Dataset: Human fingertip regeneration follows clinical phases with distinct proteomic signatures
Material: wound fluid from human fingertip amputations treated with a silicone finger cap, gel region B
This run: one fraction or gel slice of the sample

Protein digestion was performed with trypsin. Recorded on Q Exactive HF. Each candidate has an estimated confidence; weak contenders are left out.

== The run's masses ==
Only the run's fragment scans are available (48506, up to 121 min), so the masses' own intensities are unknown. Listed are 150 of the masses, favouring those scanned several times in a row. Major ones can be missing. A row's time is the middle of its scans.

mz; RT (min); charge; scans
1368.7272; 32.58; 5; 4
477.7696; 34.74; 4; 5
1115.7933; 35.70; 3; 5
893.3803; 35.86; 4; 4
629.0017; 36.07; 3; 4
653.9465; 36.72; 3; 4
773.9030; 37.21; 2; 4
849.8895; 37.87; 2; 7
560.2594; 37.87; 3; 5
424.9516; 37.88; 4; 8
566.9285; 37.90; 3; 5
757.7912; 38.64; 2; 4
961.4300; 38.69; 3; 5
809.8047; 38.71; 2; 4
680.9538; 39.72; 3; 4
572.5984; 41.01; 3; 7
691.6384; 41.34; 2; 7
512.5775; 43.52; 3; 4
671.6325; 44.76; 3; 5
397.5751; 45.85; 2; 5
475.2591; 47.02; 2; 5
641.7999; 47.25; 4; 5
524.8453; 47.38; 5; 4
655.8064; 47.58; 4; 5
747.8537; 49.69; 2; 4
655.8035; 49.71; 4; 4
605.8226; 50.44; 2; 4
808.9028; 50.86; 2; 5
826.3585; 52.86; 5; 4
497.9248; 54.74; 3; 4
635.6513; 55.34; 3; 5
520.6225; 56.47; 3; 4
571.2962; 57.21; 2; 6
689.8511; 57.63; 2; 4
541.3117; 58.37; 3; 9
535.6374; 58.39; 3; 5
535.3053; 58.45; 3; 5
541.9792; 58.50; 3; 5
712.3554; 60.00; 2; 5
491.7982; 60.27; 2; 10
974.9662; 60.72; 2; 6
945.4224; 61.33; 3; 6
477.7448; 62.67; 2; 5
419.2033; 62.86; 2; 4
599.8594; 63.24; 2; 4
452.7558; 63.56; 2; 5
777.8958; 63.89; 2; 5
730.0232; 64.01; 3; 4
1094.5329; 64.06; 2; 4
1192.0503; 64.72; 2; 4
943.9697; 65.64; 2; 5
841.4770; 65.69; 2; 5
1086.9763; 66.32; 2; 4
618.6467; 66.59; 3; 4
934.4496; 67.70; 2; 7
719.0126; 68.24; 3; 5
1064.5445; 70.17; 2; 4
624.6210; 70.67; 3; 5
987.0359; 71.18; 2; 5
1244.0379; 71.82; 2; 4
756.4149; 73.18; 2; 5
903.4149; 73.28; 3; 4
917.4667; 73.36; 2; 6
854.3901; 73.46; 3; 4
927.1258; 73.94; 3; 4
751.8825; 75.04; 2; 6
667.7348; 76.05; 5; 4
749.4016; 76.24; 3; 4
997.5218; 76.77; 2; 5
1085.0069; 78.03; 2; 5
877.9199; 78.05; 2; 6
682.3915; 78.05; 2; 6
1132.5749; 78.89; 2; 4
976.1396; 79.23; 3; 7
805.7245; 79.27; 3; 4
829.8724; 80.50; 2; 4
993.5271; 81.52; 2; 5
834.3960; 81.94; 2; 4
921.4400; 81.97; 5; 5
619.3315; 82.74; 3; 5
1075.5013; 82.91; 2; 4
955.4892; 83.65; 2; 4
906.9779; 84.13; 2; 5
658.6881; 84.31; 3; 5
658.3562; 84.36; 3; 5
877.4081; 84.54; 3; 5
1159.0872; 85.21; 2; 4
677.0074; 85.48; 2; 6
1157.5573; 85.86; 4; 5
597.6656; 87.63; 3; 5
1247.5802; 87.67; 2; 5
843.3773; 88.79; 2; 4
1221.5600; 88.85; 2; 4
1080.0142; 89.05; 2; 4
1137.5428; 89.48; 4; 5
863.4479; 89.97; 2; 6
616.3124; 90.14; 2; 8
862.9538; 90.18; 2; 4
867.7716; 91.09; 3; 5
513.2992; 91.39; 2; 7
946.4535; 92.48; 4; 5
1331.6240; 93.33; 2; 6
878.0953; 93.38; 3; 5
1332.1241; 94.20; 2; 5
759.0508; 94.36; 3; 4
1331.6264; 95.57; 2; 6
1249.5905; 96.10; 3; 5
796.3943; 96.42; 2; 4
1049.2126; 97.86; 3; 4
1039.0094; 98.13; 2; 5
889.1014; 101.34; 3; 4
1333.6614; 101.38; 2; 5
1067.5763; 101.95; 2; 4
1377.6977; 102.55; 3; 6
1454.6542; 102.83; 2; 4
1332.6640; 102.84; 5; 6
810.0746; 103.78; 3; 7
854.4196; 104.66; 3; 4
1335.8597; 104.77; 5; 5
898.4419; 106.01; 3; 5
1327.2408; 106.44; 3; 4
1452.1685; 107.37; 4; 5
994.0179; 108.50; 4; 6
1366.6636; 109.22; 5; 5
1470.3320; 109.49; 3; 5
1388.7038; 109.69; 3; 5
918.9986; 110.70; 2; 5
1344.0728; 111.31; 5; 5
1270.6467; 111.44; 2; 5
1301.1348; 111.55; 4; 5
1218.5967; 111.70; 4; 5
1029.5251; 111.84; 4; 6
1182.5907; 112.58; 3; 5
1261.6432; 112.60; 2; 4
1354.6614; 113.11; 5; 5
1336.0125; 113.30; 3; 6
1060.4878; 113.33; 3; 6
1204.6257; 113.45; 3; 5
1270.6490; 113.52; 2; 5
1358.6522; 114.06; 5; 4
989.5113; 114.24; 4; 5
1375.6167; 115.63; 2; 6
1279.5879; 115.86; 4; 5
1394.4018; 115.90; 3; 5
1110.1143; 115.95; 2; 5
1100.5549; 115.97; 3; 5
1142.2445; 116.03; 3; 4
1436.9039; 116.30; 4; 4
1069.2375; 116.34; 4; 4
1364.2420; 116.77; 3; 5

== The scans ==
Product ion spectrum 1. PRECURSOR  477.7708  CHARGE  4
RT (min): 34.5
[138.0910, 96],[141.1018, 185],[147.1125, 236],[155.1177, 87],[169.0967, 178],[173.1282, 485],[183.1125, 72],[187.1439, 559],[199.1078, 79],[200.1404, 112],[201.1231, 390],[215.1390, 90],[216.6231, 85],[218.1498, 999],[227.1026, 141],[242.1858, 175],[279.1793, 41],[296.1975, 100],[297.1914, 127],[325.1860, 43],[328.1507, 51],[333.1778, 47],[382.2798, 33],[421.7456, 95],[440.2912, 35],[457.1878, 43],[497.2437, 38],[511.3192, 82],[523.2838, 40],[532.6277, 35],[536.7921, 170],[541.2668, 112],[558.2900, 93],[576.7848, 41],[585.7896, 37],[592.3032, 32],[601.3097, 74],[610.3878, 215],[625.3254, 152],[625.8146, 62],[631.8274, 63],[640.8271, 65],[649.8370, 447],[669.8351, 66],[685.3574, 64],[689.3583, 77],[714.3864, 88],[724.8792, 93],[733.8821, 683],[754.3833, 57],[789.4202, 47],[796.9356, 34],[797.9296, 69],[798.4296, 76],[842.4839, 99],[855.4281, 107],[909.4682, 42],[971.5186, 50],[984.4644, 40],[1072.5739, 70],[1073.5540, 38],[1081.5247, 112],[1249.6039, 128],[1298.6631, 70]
Top candidate: VTIKPAPETEKRPQDAK
Match confidence: 0.99
From: Complement C3 (C3, P01024)
Marked peaks: 147.1125: y1 | 218.1498: y2 | 333.1778: y3 | 558.2900: y5 | 714.3864: y6 | 842.4839: y7 | 421.7456: y7²⁺ | 971.5186: y8 | 1072.5739: y9 | 536.7921: y9²⁺ | 601.3097: y10²⁺ | 1298.6631: y11 | 649.8370: y11²⁺ | 685.3574: y12²⁺ | 733.8821: y13²⁺ | 797.9296: y14²⁺ | 201.1231: b2 | 610.3878: b6 | 200.1404: y2-H2O | 541.2668: y5-NH3 | 592.3032: y10-H2O²⁺ | 640.8271: y11-H2O²⁺ | 724.8792: y13-H2O²⁺ | 789.4202: y14-NH3²⁺ | 183.1125: b2-H2O | 296.1975: b3-H2O | 173.1282: a2 | 141.1018: internal-PA-CO | 169.0967: internal-PA | 187.1439: internal-TI-CO | 199.1078: internal-PE-CO | 215.1390: internal-TI | 227.1026: internal-PE | 242.1858: internal-IK | 297.1914: internal-KPA | 328.1507: internal-PET | 497.2437: internal-RPQD | 798.4296: y14²⁺ isotope

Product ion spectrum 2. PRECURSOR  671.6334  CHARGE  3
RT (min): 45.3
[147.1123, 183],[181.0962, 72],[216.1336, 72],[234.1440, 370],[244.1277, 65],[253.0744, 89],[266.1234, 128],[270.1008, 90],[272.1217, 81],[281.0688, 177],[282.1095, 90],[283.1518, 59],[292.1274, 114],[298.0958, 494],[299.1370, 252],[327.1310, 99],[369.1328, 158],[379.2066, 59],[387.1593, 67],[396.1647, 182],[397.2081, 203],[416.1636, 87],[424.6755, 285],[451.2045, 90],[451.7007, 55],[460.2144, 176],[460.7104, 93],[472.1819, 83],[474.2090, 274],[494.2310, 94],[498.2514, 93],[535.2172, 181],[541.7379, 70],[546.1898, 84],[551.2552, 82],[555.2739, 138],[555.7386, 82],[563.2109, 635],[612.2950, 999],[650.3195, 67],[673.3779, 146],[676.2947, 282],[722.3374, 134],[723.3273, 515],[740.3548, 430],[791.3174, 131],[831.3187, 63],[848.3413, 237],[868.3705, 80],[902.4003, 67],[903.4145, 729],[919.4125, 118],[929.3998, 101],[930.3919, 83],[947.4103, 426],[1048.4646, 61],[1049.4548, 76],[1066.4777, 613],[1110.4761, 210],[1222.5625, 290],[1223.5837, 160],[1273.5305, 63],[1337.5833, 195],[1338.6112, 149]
Top candidate: C(cam)HAGHLN(deam)GVYYQGGTYSK
Match confidence: 0.99
From: Fibrinogen gamma chain (FGG, P02679)
Marked peaks: 147.1123: y1 | 234.1440: y2 | 397.2081: y3 | 498.2514: y4 | 555.2739: y5 | 612.2950: y6 | 740.3548: y7 | 903.4145: y8 | 1066.4777: y9 | 1222.5625: y11 | 1337.5833: y12 | 298.0958: b2 | 369.1328: b3 | 563.2109: b5 | 282.1095: b5²⁺ | 676.2947: b6 | 791.3174: b7 | 396.1647: b7²⁺ | 848.3413: b8 | 424.6755: b8²⁺ | 947.4103: b9 | 474.2090: b9²⁺ | 1110.4761: b10 | 555.7386: b10²⁺ | 1273.5305: b11 | 216.1336: y2-H2O | 722.3374: y7-H2O | 723.3273: y7-NH3 | 1048.4646: y9-H2O | 1049.4548: y9-NH3 | 387.1593: b7-H2O²⁺ | 831.3187: b8-NH3 | 416.1636: b8-NH3²⁺ | 929.3998: b9-H2O | 930.3919: b9-NH3 | 270.1008: a2 | 535.2172: a5 | 919.4125: a9 | 266.1234: internal-HAG | 272.1217: internal-N(deam)GV | 292.1274: internal-YQ | 299.1370: internal-YY-CO | 327.1310: internal-YY | 379.2066: internal-AGHL

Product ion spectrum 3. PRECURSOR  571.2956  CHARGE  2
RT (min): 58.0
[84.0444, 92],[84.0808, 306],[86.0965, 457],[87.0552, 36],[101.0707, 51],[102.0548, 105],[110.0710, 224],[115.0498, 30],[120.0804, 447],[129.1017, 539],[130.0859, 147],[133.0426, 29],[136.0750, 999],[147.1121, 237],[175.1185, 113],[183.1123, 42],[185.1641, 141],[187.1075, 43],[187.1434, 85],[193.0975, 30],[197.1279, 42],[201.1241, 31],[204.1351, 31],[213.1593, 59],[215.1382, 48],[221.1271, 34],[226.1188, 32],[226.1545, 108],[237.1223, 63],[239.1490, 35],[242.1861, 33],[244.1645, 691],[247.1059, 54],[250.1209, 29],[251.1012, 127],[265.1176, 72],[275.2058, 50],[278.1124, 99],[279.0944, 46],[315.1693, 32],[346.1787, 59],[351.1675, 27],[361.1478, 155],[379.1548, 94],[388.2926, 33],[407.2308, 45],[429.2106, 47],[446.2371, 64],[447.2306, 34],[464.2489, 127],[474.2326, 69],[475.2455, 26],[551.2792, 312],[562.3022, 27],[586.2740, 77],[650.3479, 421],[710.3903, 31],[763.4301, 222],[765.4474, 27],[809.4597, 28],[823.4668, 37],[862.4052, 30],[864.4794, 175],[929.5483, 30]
Top candidate: GGYTLVSGYPK
Match confidence: 0.99
From: Hemopexin (HPX, P02790)
Marked peaks: 147.1121: y1 | 244.1645: y2 | 407.2308: y3 | 464.2489: y4 | 551.2792: y5 | 650.3479: y6 | 763.4301: y7 | 864.4794: y8 | 115.0498: b2 | 278.1124: b3 | 129.1017: y1-H2O | 130.0859: y1-NH3 | 226.1545: y2-H2O | 446.2371: y4-H2O | 361.1478: b4-H2O | 474.2326: b5-H2O | 87.0552: a2 | 250.1209: a3 | 185.1641: internal-LV-CO | 187.1075: internal-VS | 187.1434: internal-TL-CO | 197.1279: internal-TL-H2O | 213.1593: internal-LV | 215.1382: internal-TL | 237.1223: internal-YT-CO | 247.1059: internal-YT-H2O | 265.1176: internal-YT | 84.0808: Imm-K-NH3 | 86.0965: Imm-L/I | 136.0750: Imm-Y

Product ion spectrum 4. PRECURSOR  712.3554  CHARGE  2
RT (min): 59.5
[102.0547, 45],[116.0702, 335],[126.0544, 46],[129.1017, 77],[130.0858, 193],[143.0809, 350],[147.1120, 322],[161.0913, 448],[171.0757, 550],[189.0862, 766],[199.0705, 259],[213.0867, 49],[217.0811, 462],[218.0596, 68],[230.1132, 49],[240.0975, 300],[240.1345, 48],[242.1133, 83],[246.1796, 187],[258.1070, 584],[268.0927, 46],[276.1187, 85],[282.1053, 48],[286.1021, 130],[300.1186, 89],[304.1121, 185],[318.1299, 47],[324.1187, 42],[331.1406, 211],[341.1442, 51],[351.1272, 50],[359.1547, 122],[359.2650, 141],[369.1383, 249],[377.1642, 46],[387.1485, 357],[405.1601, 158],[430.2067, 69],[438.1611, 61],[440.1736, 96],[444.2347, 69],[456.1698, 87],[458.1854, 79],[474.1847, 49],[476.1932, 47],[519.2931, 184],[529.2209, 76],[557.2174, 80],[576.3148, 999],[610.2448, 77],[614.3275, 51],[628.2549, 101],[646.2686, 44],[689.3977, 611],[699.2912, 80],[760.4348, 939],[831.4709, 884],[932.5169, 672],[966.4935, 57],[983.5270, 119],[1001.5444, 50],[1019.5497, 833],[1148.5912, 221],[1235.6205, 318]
Top candidate: STSESTAALGC(cam)LVK
Match confidence: 0.99
From: Immunoglobulin heavy constant gamma 2 (IGHG2, P01859) (or a close relative)
Marked peaks: 147.1120: y1 | 246.1796: y2 | 359.2650: y3 | 519.2931: y4 | 576.3148: y5 | 689.3977: y6 | 760.4348: y7 | 831.4709: y8 | 932.5169: y9 | 1019.5497: y10 | 1148.5912: y11 | 1235.6205: y12 | 189.0862: b2 | 276.1187: b3 | 405.1601: b4 | 129.1017: y1-H2O | 130.0858: y1-NH3 | 1001.5444: y10-H2O | 171.0757: b2-H2O | 258.1070: b3-H2O | 387.1485: b4-H2O | 474.1847: b5-H2O | 646.2686: b7-H2O | 161.0913: a2 | 377.1642: a4 | 143.0809: internal-AA | 199.0705: internal-SE-H2O | 217.0811: internal-SE | 218.0596: internal-GC(cam) | 286.1021: internal-SES-H2O | 300.1186: internal-TSE-H2O | 304.1121: internal-SES | 318.1299: internal-TSE | 331.1406: internal-LGC(cam) | 430.2067: internal-GC(cam)LV | 102.0547: Imm-E

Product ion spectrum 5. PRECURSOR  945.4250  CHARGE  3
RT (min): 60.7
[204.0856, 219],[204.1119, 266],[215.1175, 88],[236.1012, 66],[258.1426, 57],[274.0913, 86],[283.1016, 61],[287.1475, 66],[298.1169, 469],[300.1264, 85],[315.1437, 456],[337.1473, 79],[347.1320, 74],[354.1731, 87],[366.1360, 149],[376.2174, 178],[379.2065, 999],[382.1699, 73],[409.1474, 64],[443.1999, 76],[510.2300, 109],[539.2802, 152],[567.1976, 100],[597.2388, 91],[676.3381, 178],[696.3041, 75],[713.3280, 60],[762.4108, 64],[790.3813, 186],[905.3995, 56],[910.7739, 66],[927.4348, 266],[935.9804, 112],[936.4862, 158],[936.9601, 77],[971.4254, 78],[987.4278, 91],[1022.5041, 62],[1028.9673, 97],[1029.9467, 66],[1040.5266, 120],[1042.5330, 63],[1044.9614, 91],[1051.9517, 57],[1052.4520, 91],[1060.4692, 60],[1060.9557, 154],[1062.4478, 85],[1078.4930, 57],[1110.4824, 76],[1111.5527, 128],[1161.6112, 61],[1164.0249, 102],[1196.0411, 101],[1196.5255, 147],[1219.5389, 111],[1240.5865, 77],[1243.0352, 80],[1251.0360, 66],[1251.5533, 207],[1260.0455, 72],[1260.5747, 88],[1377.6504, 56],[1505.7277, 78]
Top candidate: WQEGNVFSC(cam)SVM(diox)HEALHNHYTQK
Match confidence: 0.85
Runners-up: something unlisted [0.15]
From: Immunoglobulin heavy constant gamma 4 (IGHG4, P01861)
Marked peaks: 376.2174: y3 | 539.2802: y4 | 676.3381: y5 | 790.3813: y6 | 927.4348: y7 | 1040.5266: y8 | 1111.5527: y9 | 1240.5865: y10 | 1377.6504: y11 | 987.4278: y16²⁺ | 1060.9557: y17²⁺ | 1110.4824: y18²⁺ | 1196.0411: y20²⁺ | 1260.5747: y21²⁺ | 315.1437: b2 | 258.1426: y2-NH3 | 1022.5041: y8-H2O | 1051.9517: y17-H2O²⁺ | 1052.4520: y17-NH3²⁺ | 1251.5533: y21-H2O²⁺ | 298.1169: b2-NH3 | 597.2388: b5-H2O | 696.3041: b6-H2O | 287.1475: a2

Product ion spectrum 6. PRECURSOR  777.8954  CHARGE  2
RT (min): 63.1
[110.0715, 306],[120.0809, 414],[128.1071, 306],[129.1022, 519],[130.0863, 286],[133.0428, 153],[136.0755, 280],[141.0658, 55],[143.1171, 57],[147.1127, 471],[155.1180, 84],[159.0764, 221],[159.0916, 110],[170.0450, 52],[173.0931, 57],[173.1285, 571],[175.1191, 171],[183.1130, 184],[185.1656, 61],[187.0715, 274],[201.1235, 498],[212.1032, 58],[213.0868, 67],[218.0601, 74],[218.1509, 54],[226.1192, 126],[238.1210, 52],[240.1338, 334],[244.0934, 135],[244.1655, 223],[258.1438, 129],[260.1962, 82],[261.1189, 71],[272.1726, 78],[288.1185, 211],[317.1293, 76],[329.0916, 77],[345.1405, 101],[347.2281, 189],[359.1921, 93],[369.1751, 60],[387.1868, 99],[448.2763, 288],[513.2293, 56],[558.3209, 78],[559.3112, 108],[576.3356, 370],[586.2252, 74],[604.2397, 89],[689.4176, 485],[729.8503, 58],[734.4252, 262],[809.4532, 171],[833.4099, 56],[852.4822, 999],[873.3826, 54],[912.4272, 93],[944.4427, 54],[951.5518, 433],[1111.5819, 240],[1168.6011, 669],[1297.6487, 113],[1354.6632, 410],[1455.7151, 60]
Top candidate: VTGEGC(cam)VYLQTSLK
Match confidence: 0.99
From: Alpha-2-macroglobulin (A2M, P01023)
Marked peaks: 147.1127: y1 | 260.1962: y2 | 347.2281: y3 | 448.2763: y4 | 576.3356: y5 | 689.4176: y6 | 852.4822: y7 | 951.5518: y8 | 1111.5819: y9 | 1168.6011: y10 | 1297.6487: y11 | 1354.6632: y12 | 1455.7151: y13 | 201.1235: b2 | 258.1438: b3 | 387.1868: b4 | 604.2397: b6 | 129.1022: y1-H2O | 130.0863: y1-NH3 | 558.3209: y5-H2O | 559.3112: y5-NH3 | 183.1130: b2-H2O | 240.1338: b3-H2O | 369.1751: b4-H2O | 586.2252: b6-H2O | 173.1285: a2 | 359.1921: a4 | 141.0658: internal-TG-H2O | 159.0764: internal-TG | 187.0715: internal-GE | 218.0601: internal-GC(cam) | 244.0934: internal-GEG | 288.1185: internal-TGE | 317.1293: internal-GC(cam)V | 345.1405: internal-TGEG | 133.0428: Imm-C(cam) | 136.0755: Imm-Y

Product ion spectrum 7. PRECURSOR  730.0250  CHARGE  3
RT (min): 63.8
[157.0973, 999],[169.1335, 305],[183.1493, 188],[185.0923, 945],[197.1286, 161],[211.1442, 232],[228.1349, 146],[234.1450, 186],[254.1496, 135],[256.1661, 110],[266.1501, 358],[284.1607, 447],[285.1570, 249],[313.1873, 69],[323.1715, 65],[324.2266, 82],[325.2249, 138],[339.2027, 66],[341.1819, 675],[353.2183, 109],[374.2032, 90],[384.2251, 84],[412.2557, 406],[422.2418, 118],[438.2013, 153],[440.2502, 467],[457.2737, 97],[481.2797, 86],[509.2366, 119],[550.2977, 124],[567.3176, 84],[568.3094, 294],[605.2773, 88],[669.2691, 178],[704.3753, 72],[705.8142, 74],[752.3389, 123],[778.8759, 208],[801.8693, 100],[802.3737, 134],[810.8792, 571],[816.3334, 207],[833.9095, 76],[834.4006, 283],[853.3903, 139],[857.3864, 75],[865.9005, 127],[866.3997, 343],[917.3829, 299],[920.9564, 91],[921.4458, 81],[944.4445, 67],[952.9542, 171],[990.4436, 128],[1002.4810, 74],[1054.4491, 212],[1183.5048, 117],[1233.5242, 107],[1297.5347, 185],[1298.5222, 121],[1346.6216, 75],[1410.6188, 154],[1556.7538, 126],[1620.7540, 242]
Top candidate: SPVGVQPILNEHTFC(cam)AGM(ox)SK
Match confidence: 0.99
From: Haptoglobin (HP, P00738)
Marked peaks: 234.1450: y2 | 438.2013: y4 | 509.2366: y5 | 669.2691: y6 | 816.3334: y7 | 917.3829: y8 | 1054.4491: y9 | 1297.5347: y11 | 1410.6188: y12 | 705.8142: y12²⁺ | 1620.7540: y14 | 810.8792: y14²⁺ | 952.9542: y17²⁺ | 1002.4810: y18²⁺ | 185.0923: b2 | 284.1607: b3 | 341.1819: b4 | 440.2502: b5 | 568.3094: b6 | 374.2032: y4-CH4SO | 752.3389: y7-CH4SO | 853.3903: y8-CH4SO | 990.4436: y9-CH4SO | 1346.6216: y12-CH4SO | 1556.7538: y14-CH4SO | 778.8759: y14-CH4SO²⁺ | 801.8693: y14-H2O²⁺ | 802.3737: y14-NH3²⁺ | 865.9005: y15-H2O²⁺ | 866.3997: y15-NH3²⁺ | 920.9564: y17-CH4SO²⁺ | 944.4445: y17-NH3²⁺ | 266.1501: b3-H2O | 323.1715: b4-H2O | 422.2418: b5-H2O | 550.2977: b6-H2O | 157.0973: a2 | 256.1661: a3 | 313.1873: a4 | 412.2557: a5 | 169.1335: internal-PV-CO | 183.1493: internal-PI-CO | 197.1286: internal-PV | 211.1442: internal-PI | 228.1349: internal-VQ | 254.1496: internal-PVG | 285.1570: internal-GVQ | 324.2266: internal-PIL | 339.2027: internal-QPI | 353.2183: internal-PVGV | 384.2251: internal-VGVQ | 481.2797: internal-PVGVQ | 567.3176: internal-PILNE | 704.3753: internal-PILNEH

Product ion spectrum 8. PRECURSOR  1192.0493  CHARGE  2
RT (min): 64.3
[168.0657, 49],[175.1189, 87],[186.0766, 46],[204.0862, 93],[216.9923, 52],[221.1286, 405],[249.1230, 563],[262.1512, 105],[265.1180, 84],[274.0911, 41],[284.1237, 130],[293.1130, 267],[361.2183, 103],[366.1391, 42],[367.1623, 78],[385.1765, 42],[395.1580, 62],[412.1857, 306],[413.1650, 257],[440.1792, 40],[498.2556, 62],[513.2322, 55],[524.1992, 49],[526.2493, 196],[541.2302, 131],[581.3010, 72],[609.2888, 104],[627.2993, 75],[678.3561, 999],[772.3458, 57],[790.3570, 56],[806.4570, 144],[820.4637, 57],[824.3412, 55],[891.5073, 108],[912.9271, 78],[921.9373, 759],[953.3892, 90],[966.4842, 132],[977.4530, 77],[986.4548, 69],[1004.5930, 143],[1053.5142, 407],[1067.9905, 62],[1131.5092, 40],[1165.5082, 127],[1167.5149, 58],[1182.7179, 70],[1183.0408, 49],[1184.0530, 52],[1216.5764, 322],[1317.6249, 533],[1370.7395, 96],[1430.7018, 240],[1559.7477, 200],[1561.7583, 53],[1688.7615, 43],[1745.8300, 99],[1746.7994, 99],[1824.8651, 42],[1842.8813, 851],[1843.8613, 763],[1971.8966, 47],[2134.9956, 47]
Top candidate: TFYEPGEEITYSC(cam)KPGYVSR
Match confidence: 0.99
From: Beta-2-glycoprotein 1 (APOH, P02749)
Marked peaks: 175.1189: y1 | 262.1512: y2 | 361.2183: y3 | 581.3010: y5 | 678.3561: y6 | 806.4570: y7 | 966.4842: y8 | 1053.5142: y9 | 1216.5764: y10 | 1317.6249: y11 | 1430.7018: y12 | 1559.7477: y13 | 1745.8300: y15 | 1842.8813: y16 | 921.9373: y16²⁺ | 1971.8966: y17 | 986.4548: y17²⁺ | 2134.9956: y18 | 1067.9905: y18²⁺ | 249.1230: b2 | 412.1857: b3 | 541.2302: b4 | 824.3412: b7 | 953.3892: b8 | 1167.5149: b10 | 1824.8651: y16-H2O | 912.9271: y16-H2O²⁺ | 977.4530: y17-H2O²⁺ | 221.1286: a2 | 513.2322: a4 | 1183.0408: parent-H2O²⁺ | 265.1180: internal-TY | 284.1237: internal-EPG | 293.1130: internal-YE | 413.1650: internal-EPGE | 440.1792: internal-FYE | 526.2493: internal-PGEEI | 627.2993: internal-PGEEIT

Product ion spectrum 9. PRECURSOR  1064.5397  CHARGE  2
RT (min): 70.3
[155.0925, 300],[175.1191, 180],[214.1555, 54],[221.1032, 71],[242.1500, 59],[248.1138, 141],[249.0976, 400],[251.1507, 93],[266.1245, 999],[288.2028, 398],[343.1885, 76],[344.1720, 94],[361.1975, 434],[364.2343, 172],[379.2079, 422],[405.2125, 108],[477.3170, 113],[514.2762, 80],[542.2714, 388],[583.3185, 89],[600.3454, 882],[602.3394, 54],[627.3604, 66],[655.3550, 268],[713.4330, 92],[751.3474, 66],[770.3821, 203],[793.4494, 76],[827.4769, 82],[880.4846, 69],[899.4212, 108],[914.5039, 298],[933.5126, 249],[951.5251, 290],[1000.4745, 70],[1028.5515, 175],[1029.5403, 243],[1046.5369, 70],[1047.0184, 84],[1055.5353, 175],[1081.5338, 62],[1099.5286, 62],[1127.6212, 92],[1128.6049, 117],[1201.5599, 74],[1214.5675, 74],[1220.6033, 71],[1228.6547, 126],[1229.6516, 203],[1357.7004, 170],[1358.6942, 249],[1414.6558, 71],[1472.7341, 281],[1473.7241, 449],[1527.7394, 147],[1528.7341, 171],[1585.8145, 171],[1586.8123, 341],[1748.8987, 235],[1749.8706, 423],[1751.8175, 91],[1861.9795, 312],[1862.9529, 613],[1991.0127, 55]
Top candidate: HQLYIDETVN(deam)SNIPTNLR
Match confidence: 0.99
From: Fibrinogen beta chain (FGB, P02675)
Marked peaks: 175.1191: y1 | 288.2028: y2 | 600.3454: y5 | 713.4330: y6 | 827.4769: y7 | 914.5039: y8 | 1029.5403: y9 | 1128.6049: y10 | 1229.6516: y11 | 1358.6942: y12 | 1473.7241: y13 | 1586.8123: y14 | 1749.8706: y15 | 1862.9529: y16 | 1991.0127: y17 | 266.1245: b2 | 379.2079: b3 | 542.2714: b4 | 655.3550: b5 | 770.3821: b6 | 899.4212: b7 | 1000.4745: b8 | 1099.5286: b9 | 1214.5675: b10 | 1528.7341: b13 | 583.3185: y5-NH3 | 248.1138: b2-H2O | 249.0976: b2-NH3 | 361.1975: b3-H2O | 1081.5338: b9-H2O | 514.2762: a4 | 627.3604: a5 | 1055.5353: parent-H2O²⁺ | 214.1555: internal-QL-CO | 242.1500: internal-QL | 405.2125: internal-QLY

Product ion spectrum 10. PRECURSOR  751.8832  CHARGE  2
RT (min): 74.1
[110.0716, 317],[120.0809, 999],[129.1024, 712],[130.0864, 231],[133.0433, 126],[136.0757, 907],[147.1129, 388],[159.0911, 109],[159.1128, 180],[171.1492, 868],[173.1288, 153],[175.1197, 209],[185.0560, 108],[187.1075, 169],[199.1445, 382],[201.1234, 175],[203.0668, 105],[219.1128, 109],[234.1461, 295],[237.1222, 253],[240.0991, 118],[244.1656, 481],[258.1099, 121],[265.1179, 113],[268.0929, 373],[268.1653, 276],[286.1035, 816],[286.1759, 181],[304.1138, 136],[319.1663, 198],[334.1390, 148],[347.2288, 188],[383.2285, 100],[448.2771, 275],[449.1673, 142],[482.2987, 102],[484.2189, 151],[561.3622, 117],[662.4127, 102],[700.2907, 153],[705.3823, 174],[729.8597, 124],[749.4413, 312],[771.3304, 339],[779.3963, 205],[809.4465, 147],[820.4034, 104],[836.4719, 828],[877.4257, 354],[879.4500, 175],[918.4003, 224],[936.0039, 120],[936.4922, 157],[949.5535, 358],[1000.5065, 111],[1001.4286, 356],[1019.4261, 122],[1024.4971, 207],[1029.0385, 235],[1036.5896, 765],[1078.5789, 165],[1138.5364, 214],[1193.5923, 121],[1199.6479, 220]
Top candidate: DSTYSLSSTLTLSK
Match confidence: 0.99
From: Immunoglobulin kappa light chain (P0DOX7) (or a close relative)
Marked peaks: 147.1129: y1 | 234.1461: y2 | 347.2288: y3 | 448.2771: y4 | 561.3622: y5 | 662.4127: y6 | 749.4413: y7 | 836.4719: y8 | 949.5535: y9 | 1036.5896: y10 | 1199.6479: y11 | 203.0668: b2 | 304.1138: b3 | 129.1024: y1-H2O | 130.0864: y1-NH3 | 185.0560: b2-H2O | 286.1035: b3-H2O | 449.1673: b4-H2O | 1138.5364: b11-H2O | 136.0757: Imm-Y

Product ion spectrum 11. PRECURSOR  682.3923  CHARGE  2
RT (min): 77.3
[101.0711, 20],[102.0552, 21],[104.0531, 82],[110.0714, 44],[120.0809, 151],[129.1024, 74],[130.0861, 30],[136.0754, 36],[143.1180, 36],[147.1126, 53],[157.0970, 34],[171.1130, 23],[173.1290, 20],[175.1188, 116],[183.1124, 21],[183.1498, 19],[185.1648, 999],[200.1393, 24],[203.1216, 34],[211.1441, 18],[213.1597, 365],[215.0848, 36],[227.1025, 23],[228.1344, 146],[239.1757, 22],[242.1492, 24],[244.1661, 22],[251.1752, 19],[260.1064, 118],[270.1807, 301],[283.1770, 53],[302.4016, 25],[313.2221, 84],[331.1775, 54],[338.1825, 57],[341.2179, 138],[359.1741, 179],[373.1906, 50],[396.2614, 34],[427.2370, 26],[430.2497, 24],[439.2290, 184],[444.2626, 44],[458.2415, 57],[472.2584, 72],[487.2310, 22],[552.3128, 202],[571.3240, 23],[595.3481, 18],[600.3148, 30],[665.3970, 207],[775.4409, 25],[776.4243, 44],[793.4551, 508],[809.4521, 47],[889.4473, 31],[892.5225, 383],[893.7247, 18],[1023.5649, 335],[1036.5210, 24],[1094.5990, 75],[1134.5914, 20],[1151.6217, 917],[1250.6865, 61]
Top candidate: IVGAMVQIITYR
Match confidence: 0.99
From: Myeloperoxidase (MPO, P05164)
Marked peaks: 175.1188: y1 | 338.1825: y2 | 439.2290: y3 | 552.3128: y4 | 665.3970: y5 | 793.4551: y6 | 892.5225: y7 | 1023.5649: y8 | 1094.5990: y9 | 1151.6217: y10 | 1250.6865: y11 | 213.1597: b2 | 270.1807: b3 | 341.2179: b4 | 472.2584: b5 | 571.3240: b6 | 775.4409: y6-H2O | 776.4243: y6-NH3 | 1134.5914: y10-NH3 | 185.1648: a2 | 313.2221: a4 | 444.2626: a5 | 129.1024: internal-VG-CO | 157.0970: internal-VG | 200.1393: internal-VQ-CO | 228.1344: internal-VQ | 242.1492: internal-QI | 260.1064: internal-GAM | 359.1741: internal-MVQ | 101.0711: Imm-Q | 104.0531: Imm-M | 136.0754: Imm-Y

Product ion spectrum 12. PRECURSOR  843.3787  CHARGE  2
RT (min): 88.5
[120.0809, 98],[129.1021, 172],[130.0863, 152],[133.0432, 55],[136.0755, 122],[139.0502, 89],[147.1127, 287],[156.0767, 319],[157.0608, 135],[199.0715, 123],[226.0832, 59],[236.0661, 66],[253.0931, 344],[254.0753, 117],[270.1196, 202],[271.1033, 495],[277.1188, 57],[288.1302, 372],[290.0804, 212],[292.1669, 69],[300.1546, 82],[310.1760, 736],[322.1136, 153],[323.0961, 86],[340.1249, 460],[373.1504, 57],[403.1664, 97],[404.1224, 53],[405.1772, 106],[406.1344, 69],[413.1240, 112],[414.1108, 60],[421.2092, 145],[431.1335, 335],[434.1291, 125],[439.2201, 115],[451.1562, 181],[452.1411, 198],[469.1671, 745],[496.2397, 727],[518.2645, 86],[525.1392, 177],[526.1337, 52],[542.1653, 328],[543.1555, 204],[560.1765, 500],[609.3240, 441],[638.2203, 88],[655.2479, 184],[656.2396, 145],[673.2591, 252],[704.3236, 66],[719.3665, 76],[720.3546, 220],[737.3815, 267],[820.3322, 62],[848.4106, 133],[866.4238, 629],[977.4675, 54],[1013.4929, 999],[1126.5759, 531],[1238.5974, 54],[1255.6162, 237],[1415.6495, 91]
Top candidate: (fo)-QNC(cam)ELFEQLGEYK
Match confidence: 0.65
Runners-up: something unlisted [0.35]
From: Albumin (ALB, P02768), if the peptide is right
Marked peaks: 147.1127: y1 | 310.1760: y2 | 439.2201: y3 | 496.2397: y4 | 609.3240: y5 | 737.3815: y6 | 866.4238: y7 | 1013.4929: y8 | 1126.5759: y9 | 1255.6162: y10 | 1415.6495: y11 | 157.0608: b1 | 271.1033: b2 | 431.1335: b3 | 560.1765: b4 | 673.2591: b5 | 820.3322: b6 | 129.1021: y1-H2O | 130.0863: y1-NH3 | 292.1669: y2-H2O | 421.2092: y3-H2O | 719.3665: y6-H2O | 720.3546: y6-NH3 | 848.4106: y7-H2O | 1238.5974: y10-NH3 | 253.0931: b2-H2O | 254.0753: b2-NH3 | 413.1240: b3-H2O | 414.1108: b3-NH3 | 542.1653: b4-H2O | 543.1555: b4-NH3 | 655.2479: b5-H2O | 656.2396: b5-NH3 | 277.1188: internal-FE | 290.0804: internal-C(cam)E | 300.1546: internal-LGE | 403.1664: internal-C(cam)EL | 404.1224: internal-NC(cam)E | 405.1772: internal-FEQ | 120.0809: Imm-F | 133.0432: Imm-C(cam) | 136.0755: Imm-Y

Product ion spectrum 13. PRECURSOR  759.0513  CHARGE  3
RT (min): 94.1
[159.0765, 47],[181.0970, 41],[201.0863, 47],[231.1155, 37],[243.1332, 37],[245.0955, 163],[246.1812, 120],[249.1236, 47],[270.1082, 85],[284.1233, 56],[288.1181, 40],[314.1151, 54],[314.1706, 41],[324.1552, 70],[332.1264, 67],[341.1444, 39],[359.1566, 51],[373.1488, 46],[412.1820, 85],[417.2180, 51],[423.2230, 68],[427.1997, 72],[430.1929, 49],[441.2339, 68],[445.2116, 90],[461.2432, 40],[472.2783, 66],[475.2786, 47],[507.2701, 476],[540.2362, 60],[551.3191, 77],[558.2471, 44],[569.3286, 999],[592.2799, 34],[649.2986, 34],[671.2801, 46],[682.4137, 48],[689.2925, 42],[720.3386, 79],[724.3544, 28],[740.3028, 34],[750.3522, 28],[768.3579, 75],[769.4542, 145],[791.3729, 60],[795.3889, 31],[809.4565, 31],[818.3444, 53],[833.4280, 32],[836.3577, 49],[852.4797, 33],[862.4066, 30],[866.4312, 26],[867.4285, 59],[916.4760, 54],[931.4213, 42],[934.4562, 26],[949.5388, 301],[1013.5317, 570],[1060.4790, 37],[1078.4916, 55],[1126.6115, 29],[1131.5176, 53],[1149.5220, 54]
Top candidate: GTEAAGAMFLEAIPM(ox)SIPPEVK
Match confidence: 0.99
From: Alpha-1-antitrypsin (SERPINA1, P01009)
Marked peaks: 246.1812: y2 | 472.2783: y4 | 569.3286: y5 | 682.4137: y6 | 769.4542: y7 | 916.4760: y8 | 1013.5317: y9 | 507.2701: y9²⁺ | 1126.6115: y10 | 159.0765: b2 | 288.1181: b3 | 359.1566: b4 | 430.1929: b5 | 558.2471: b7 | 689.2925: b8 | 836.3577: b9 | 1078.4916: b11 | 1149.5220: b12 | 551.3191: y5-H2O | 852.4797: y8-CH4SO | 949.5388: y9-CH4SO | 270.1082: b3-H2O | 341.1444: b4-H2O | 412.1820: b5-H2O | 540.2362: b7-H2O | 671.2801: b8-H2O | 818.3444: b9-H2O | 1060.4790: b11-H2O | 1131.5176: b12-H2O | 201.0863: internal-EA | 243.1332: internal-LE | 245.0955: internal-PM(ox) | 314.1151: internal-PM(ox)S-H2O | 314.1706: internal-LEA | 324.1552: internal-PPE | 332.1264: internal-PM(ox)S | 423.2230: internal-PPEV | 445.2116: internal-IPM(ox)S

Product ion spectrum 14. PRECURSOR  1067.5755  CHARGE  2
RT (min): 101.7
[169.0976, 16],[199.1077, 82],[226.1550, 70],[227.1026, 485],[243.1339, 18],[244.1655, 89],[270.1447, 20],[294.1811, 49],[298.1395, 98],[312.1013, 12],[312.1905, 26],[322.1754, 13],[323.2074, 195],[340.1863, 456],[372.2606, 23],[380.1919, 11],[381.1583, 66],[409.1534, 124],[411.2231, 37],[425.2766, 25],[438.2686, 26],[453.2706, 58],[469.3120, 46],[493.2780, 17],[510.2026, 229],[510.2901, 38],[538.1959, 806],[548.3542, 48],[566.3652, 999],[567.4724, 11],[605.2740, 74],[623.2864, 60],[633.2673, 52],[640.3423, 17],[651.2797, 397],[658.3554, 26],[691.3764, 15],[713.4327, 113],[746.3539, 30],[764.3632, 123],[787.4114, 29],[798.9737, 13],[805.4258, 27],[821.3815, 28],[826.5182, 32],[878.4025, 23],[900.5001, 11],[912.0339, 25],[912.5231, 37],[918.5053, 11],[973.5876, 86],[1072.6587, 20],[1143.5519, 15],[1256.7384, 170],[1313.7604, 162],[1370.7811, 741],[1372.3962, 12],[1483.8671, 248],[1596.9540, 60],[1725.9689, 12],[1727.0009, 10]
Top candidate: C(pyrocam)PAPELLGGPSVFLFPPKPK
Match confidence: 0.70
Runners-up: something unlisted [0.30]
From: Immunoglobulin gamma-1 heavy chain (P0DOX5) (or a close relative), if the peptide is right
Marked peaks: 244.1655: y2 | 372.2606: y3 | 469.3120: y4 | 566.3652: y5 | 713.4327: y6 | 826.5182: y7 | 973.5876: y8 | 1072.6587: y9 | 1256.7384: y11 | 1313.7604: y12 | 1370.7811: y13 | 1483.8671: y14 | 1596.9540: y15 | 798.9737: y15²⁺ | 912.0339: y17²⁺ | 312.1013: b3 | 409.1534: b4 | 538.1959: b5 | 651.2797: b6 | 764.3632: b7 | 821.3815: b8 | 878.4025: b9 | 226.1550: y2-H2O | 633.2673: b6-H2O | 746.3539: b7-H2O | 1143.5519: b12-H2O | 381.1583: a4 | 510.2026: a5 | 623.2864: a6 | 169.0976: internal-PA | 199.1077: internal-PE-CO | 227.1026: internal-PE | 243.1339: internal-EL | 298.1395: internal-APE | 322.1754: internal-PEL-H2O | 323.2074: internal-PPK | 340.1863: internal-PEL | 411.2231: internal-APEL | 453.2706: internal-PELL | 510.2901: internal-PELLG | 691.3764: internal-PSVFLF

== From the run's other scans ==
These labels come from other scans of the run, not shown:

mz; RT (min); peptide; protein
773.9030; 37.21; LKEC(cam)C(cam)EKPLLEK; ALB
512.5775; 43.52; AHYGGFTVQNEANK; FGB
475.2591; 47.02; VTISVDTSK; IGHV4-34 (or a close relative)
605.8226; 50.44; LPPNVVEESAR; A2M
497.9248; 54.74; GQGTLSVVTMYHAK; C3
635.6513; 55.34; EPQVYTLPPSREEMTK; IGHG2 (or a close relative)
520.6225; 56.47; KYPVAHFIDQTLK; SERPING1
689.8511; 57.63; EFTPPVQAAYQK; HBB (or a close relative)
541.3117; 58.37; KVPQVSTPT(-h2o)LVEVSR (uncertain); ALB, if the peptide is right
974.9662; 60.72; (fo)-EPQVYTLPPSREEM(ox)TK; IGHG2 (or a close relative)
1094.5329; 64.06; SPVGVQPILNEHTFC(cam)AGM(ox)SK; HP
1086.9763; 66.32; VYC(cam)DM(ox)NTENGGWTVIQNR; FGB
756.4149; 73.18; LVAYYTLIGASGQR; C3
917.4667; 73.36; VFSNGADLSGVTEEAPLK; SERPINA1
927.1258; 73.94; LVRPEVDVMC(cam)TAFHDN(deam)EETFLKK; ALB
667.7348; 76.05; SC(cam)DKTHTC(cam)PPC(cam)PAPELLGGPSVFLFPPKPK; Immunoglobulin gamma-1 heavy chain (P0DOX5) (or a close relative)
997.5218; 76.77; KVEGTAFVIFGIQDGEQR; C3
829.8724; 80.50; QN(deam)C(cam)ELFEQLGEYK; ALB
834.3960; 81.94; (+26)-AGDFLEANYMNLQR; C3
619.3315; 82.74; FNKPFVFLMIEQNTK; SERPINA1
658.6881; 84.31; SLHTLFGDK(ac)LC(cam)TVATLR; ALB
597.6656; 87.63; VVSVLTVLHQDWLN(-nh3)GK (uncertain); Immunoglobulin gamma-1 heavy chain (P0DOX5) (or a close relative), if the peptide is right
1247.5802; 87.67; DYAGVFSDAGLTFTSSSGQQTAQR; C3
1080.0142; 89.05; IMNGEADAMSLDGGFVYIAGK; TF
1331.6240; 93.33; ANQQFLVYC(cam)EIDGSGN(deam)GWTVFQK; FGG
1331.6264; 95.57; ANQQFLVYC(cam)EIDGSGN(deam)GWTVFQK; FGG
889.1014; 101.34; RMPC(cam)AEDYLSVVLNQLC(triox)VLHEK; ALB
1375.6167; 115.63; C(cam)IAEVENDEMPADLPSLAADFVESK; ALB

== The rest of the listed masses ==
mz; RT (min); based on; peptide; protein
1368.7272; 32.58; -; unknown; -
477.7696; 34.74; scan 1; VTIKPAPETEKRPQDAK; C3
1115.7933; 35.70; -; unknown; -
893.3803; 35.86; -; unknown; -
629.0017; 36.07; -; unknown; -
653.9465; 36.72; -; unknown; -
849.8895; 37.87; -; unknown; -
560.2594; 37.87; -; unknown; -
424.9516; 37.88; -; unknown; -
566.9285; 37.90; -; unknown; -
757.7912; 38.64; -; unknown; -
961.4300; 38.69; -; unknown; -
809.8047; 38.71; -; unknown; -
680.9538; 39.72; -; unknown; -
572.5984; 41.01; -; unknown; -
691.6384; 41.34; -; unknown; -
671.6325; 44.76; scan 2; C(cam)HAGHLN(deam)GVYYQGGTYSK; FGG
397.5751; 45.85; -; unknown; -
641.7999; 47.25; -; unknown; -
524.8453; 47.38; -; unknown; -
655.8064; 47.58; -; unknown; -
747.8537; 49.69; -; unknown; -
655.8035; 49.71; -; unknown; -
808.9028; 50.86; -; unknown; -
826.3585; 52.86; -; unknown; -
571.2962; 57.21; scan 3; GGYTLVSGYPK; HPX
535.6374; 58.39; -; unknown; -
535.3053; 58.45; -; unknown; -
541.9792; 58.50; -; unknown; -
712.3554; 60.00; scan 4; STSESTAALGC(cam)LVK; IGHG2 (or a close relative)
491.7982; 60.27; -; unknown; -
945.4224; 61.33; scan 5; WQEGNVFSC(cam)SVM(diox)HEALHNHYTQK; IGHG4
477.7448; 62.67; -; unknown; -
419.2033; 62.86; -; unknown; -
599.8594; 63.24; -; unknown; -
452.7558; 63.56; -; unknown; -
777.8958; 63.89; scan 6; VTGEGC(cam)VYLQTSLK; A2M
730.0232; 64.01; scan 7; SPVGVQPILNEHTFC(cam)AGM(ox)SK; HP
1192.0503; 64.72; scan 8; TFYEPGEEITYSC(cam)KPGYVSR; APOH
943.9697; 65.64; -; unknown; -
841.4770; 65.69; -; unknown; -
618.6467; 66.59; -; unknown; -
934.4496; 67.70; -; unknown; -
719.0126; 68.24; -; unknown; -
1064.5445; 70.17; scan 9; HQLYIDETVN(deam)SNIPTNLR; FGB
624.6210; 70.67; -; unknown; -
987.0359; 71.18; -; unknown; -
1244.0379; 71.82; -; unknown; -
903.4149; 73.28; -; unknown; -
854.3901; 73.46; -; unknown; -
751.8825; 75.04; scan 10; DSTYSLSSTLTLSK; Immunoglobulin kappa light chain (P0DOX7) (or a close relative)
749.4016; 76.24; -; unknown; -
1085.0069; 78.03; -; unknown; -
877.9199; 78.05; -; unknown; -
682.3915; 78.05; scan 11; IVGAMVQIITYR; MPO
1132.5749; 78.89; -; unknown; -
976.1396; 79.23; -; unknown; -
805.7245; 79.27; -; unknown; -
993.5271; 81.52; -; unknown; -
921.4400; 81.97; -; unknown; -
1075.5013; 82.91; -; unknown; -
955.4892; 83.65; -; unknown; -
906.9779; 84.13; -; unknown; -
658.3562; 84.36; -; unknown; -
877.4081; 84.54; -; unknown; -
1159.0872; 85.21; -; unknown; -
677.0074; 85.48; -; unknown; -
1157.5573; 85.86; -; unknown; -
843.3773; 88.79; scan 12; (fo)-QNC(cam)ELFEQLGEYK (uncertain); ALB, if the peptide is right
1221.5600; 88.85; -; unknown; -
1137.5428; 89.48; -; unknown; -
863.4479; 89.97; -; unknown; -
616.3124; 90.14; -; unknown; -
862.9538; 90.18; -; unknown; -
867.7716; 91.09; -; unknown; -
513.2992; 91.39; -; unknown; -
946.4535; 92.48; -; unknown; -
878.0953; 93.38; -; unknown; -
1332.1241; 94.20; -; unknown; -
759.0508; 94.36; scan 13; GTEAAGAMFLEAIPM(ox)SIPPEVK; SERPINA1
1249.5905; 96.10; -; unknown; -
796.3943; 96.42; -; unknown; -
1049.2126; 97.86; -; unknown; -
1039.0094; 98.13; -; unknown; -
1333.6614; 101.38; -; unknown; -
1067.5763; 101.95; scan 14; C(pyrocam)PAPELLGGPSVFLFPPKPK (uncertain); Immunoglobulin gamma-1 heavy chain (P0DOX5) (or a close relative), if the peptide is right
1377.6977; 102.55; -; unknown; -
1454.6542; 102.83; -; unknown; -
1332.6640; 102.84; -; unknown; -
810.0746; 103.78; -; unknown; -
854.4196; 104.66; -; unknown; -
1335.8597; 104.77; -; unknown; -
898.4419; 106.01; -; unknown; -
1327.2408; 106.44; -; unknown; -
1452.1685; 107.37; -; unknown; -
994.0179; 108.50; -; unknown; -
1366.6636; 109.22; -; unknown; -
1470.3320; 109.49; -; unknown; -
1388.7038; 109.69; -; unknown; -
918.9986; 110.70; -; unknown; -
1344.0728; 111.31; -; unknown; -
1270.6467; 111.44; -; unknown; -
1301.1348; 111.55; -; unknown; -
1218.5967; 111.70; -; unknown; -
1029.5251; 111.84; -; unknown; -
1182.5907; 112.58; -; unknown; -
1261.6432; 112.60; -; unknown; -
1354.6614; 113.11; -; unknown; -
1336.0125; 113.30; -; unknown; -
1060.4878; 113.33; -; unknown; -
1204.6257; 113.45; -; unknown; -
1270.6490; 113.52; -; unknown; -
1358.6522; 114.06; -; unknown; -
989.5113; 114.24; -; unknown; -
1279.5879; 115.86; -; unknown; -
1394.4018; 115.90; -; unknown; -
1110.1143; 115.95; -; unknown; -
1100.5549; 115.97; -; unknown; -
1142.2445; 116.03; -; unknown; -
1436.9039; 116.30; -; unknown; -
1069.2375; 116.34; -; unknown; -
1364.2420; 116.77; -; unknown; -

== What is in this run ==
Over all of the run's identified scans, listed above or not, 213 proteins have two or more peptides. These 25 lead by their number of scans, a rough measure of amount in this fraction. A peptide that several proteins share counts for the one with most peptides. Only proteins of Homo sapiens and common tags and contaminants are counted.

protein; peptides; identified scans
Albumin (ALB, P02768); 223; 4272
Immunoglobulin gamma-1 heavy chain (P0DOX5); 61; 596
Complement C3 (C3, P01024); 110; 515
Alpha-1-antitrypsin (SERPINA1, P01009); 57; 479
Serotransferrin (TF, P02787); 72; 462
Fibrinogen beta chain (FGB, P02675); 52; 365
Immunoglobulin heavy constant gamma 2 (IGHG2, P01859); 22; 214
Haptoglobin (HP, P00738); 28; 177
Fibrinogen gamma chain (FGG, P02679); 37; 170
Hemopexin (HPX, P02790); 36; 159
Immunoglobulin heavy constant alpha 1 (IGHA1, P01876); 21; 131
Alpha-1-antichymotrypsin (SERPINA3, P01011); 30; 113
Alpha-2-macroglobulin (A2M, P01023); 50; 102
Vitamin D-binding protein (GC, P02774); 35; 99
Antithrombin-III (SERPINC1, P01008); 27; 91
Complement C4-A (C4A, P0C0L4) (or a close relative); 47; 85
Myeloperoxidase (MPO, P05164); 36; 82
Immunoglobulin heavy constant gamma 4 (IGHG4, P01861); 6; 71
Actin, cytoplasmic 2 (ACTG1, P63261); 17; 68
Complement factor B (CFB, P00751); 29; 60
Alpha-1-acid glycoprotein 1 (ORM1, P02763); 11; 59
Lactotransferrin (LTF, P02788); 30; 56
Plastin-2 (LCP1, P13796); 31; 54
Apolipoprotein B-100 (APOB, P04114); 40; 47
Keratin, type I cytoskeletal 10 (KRT10, P13645); 23; 47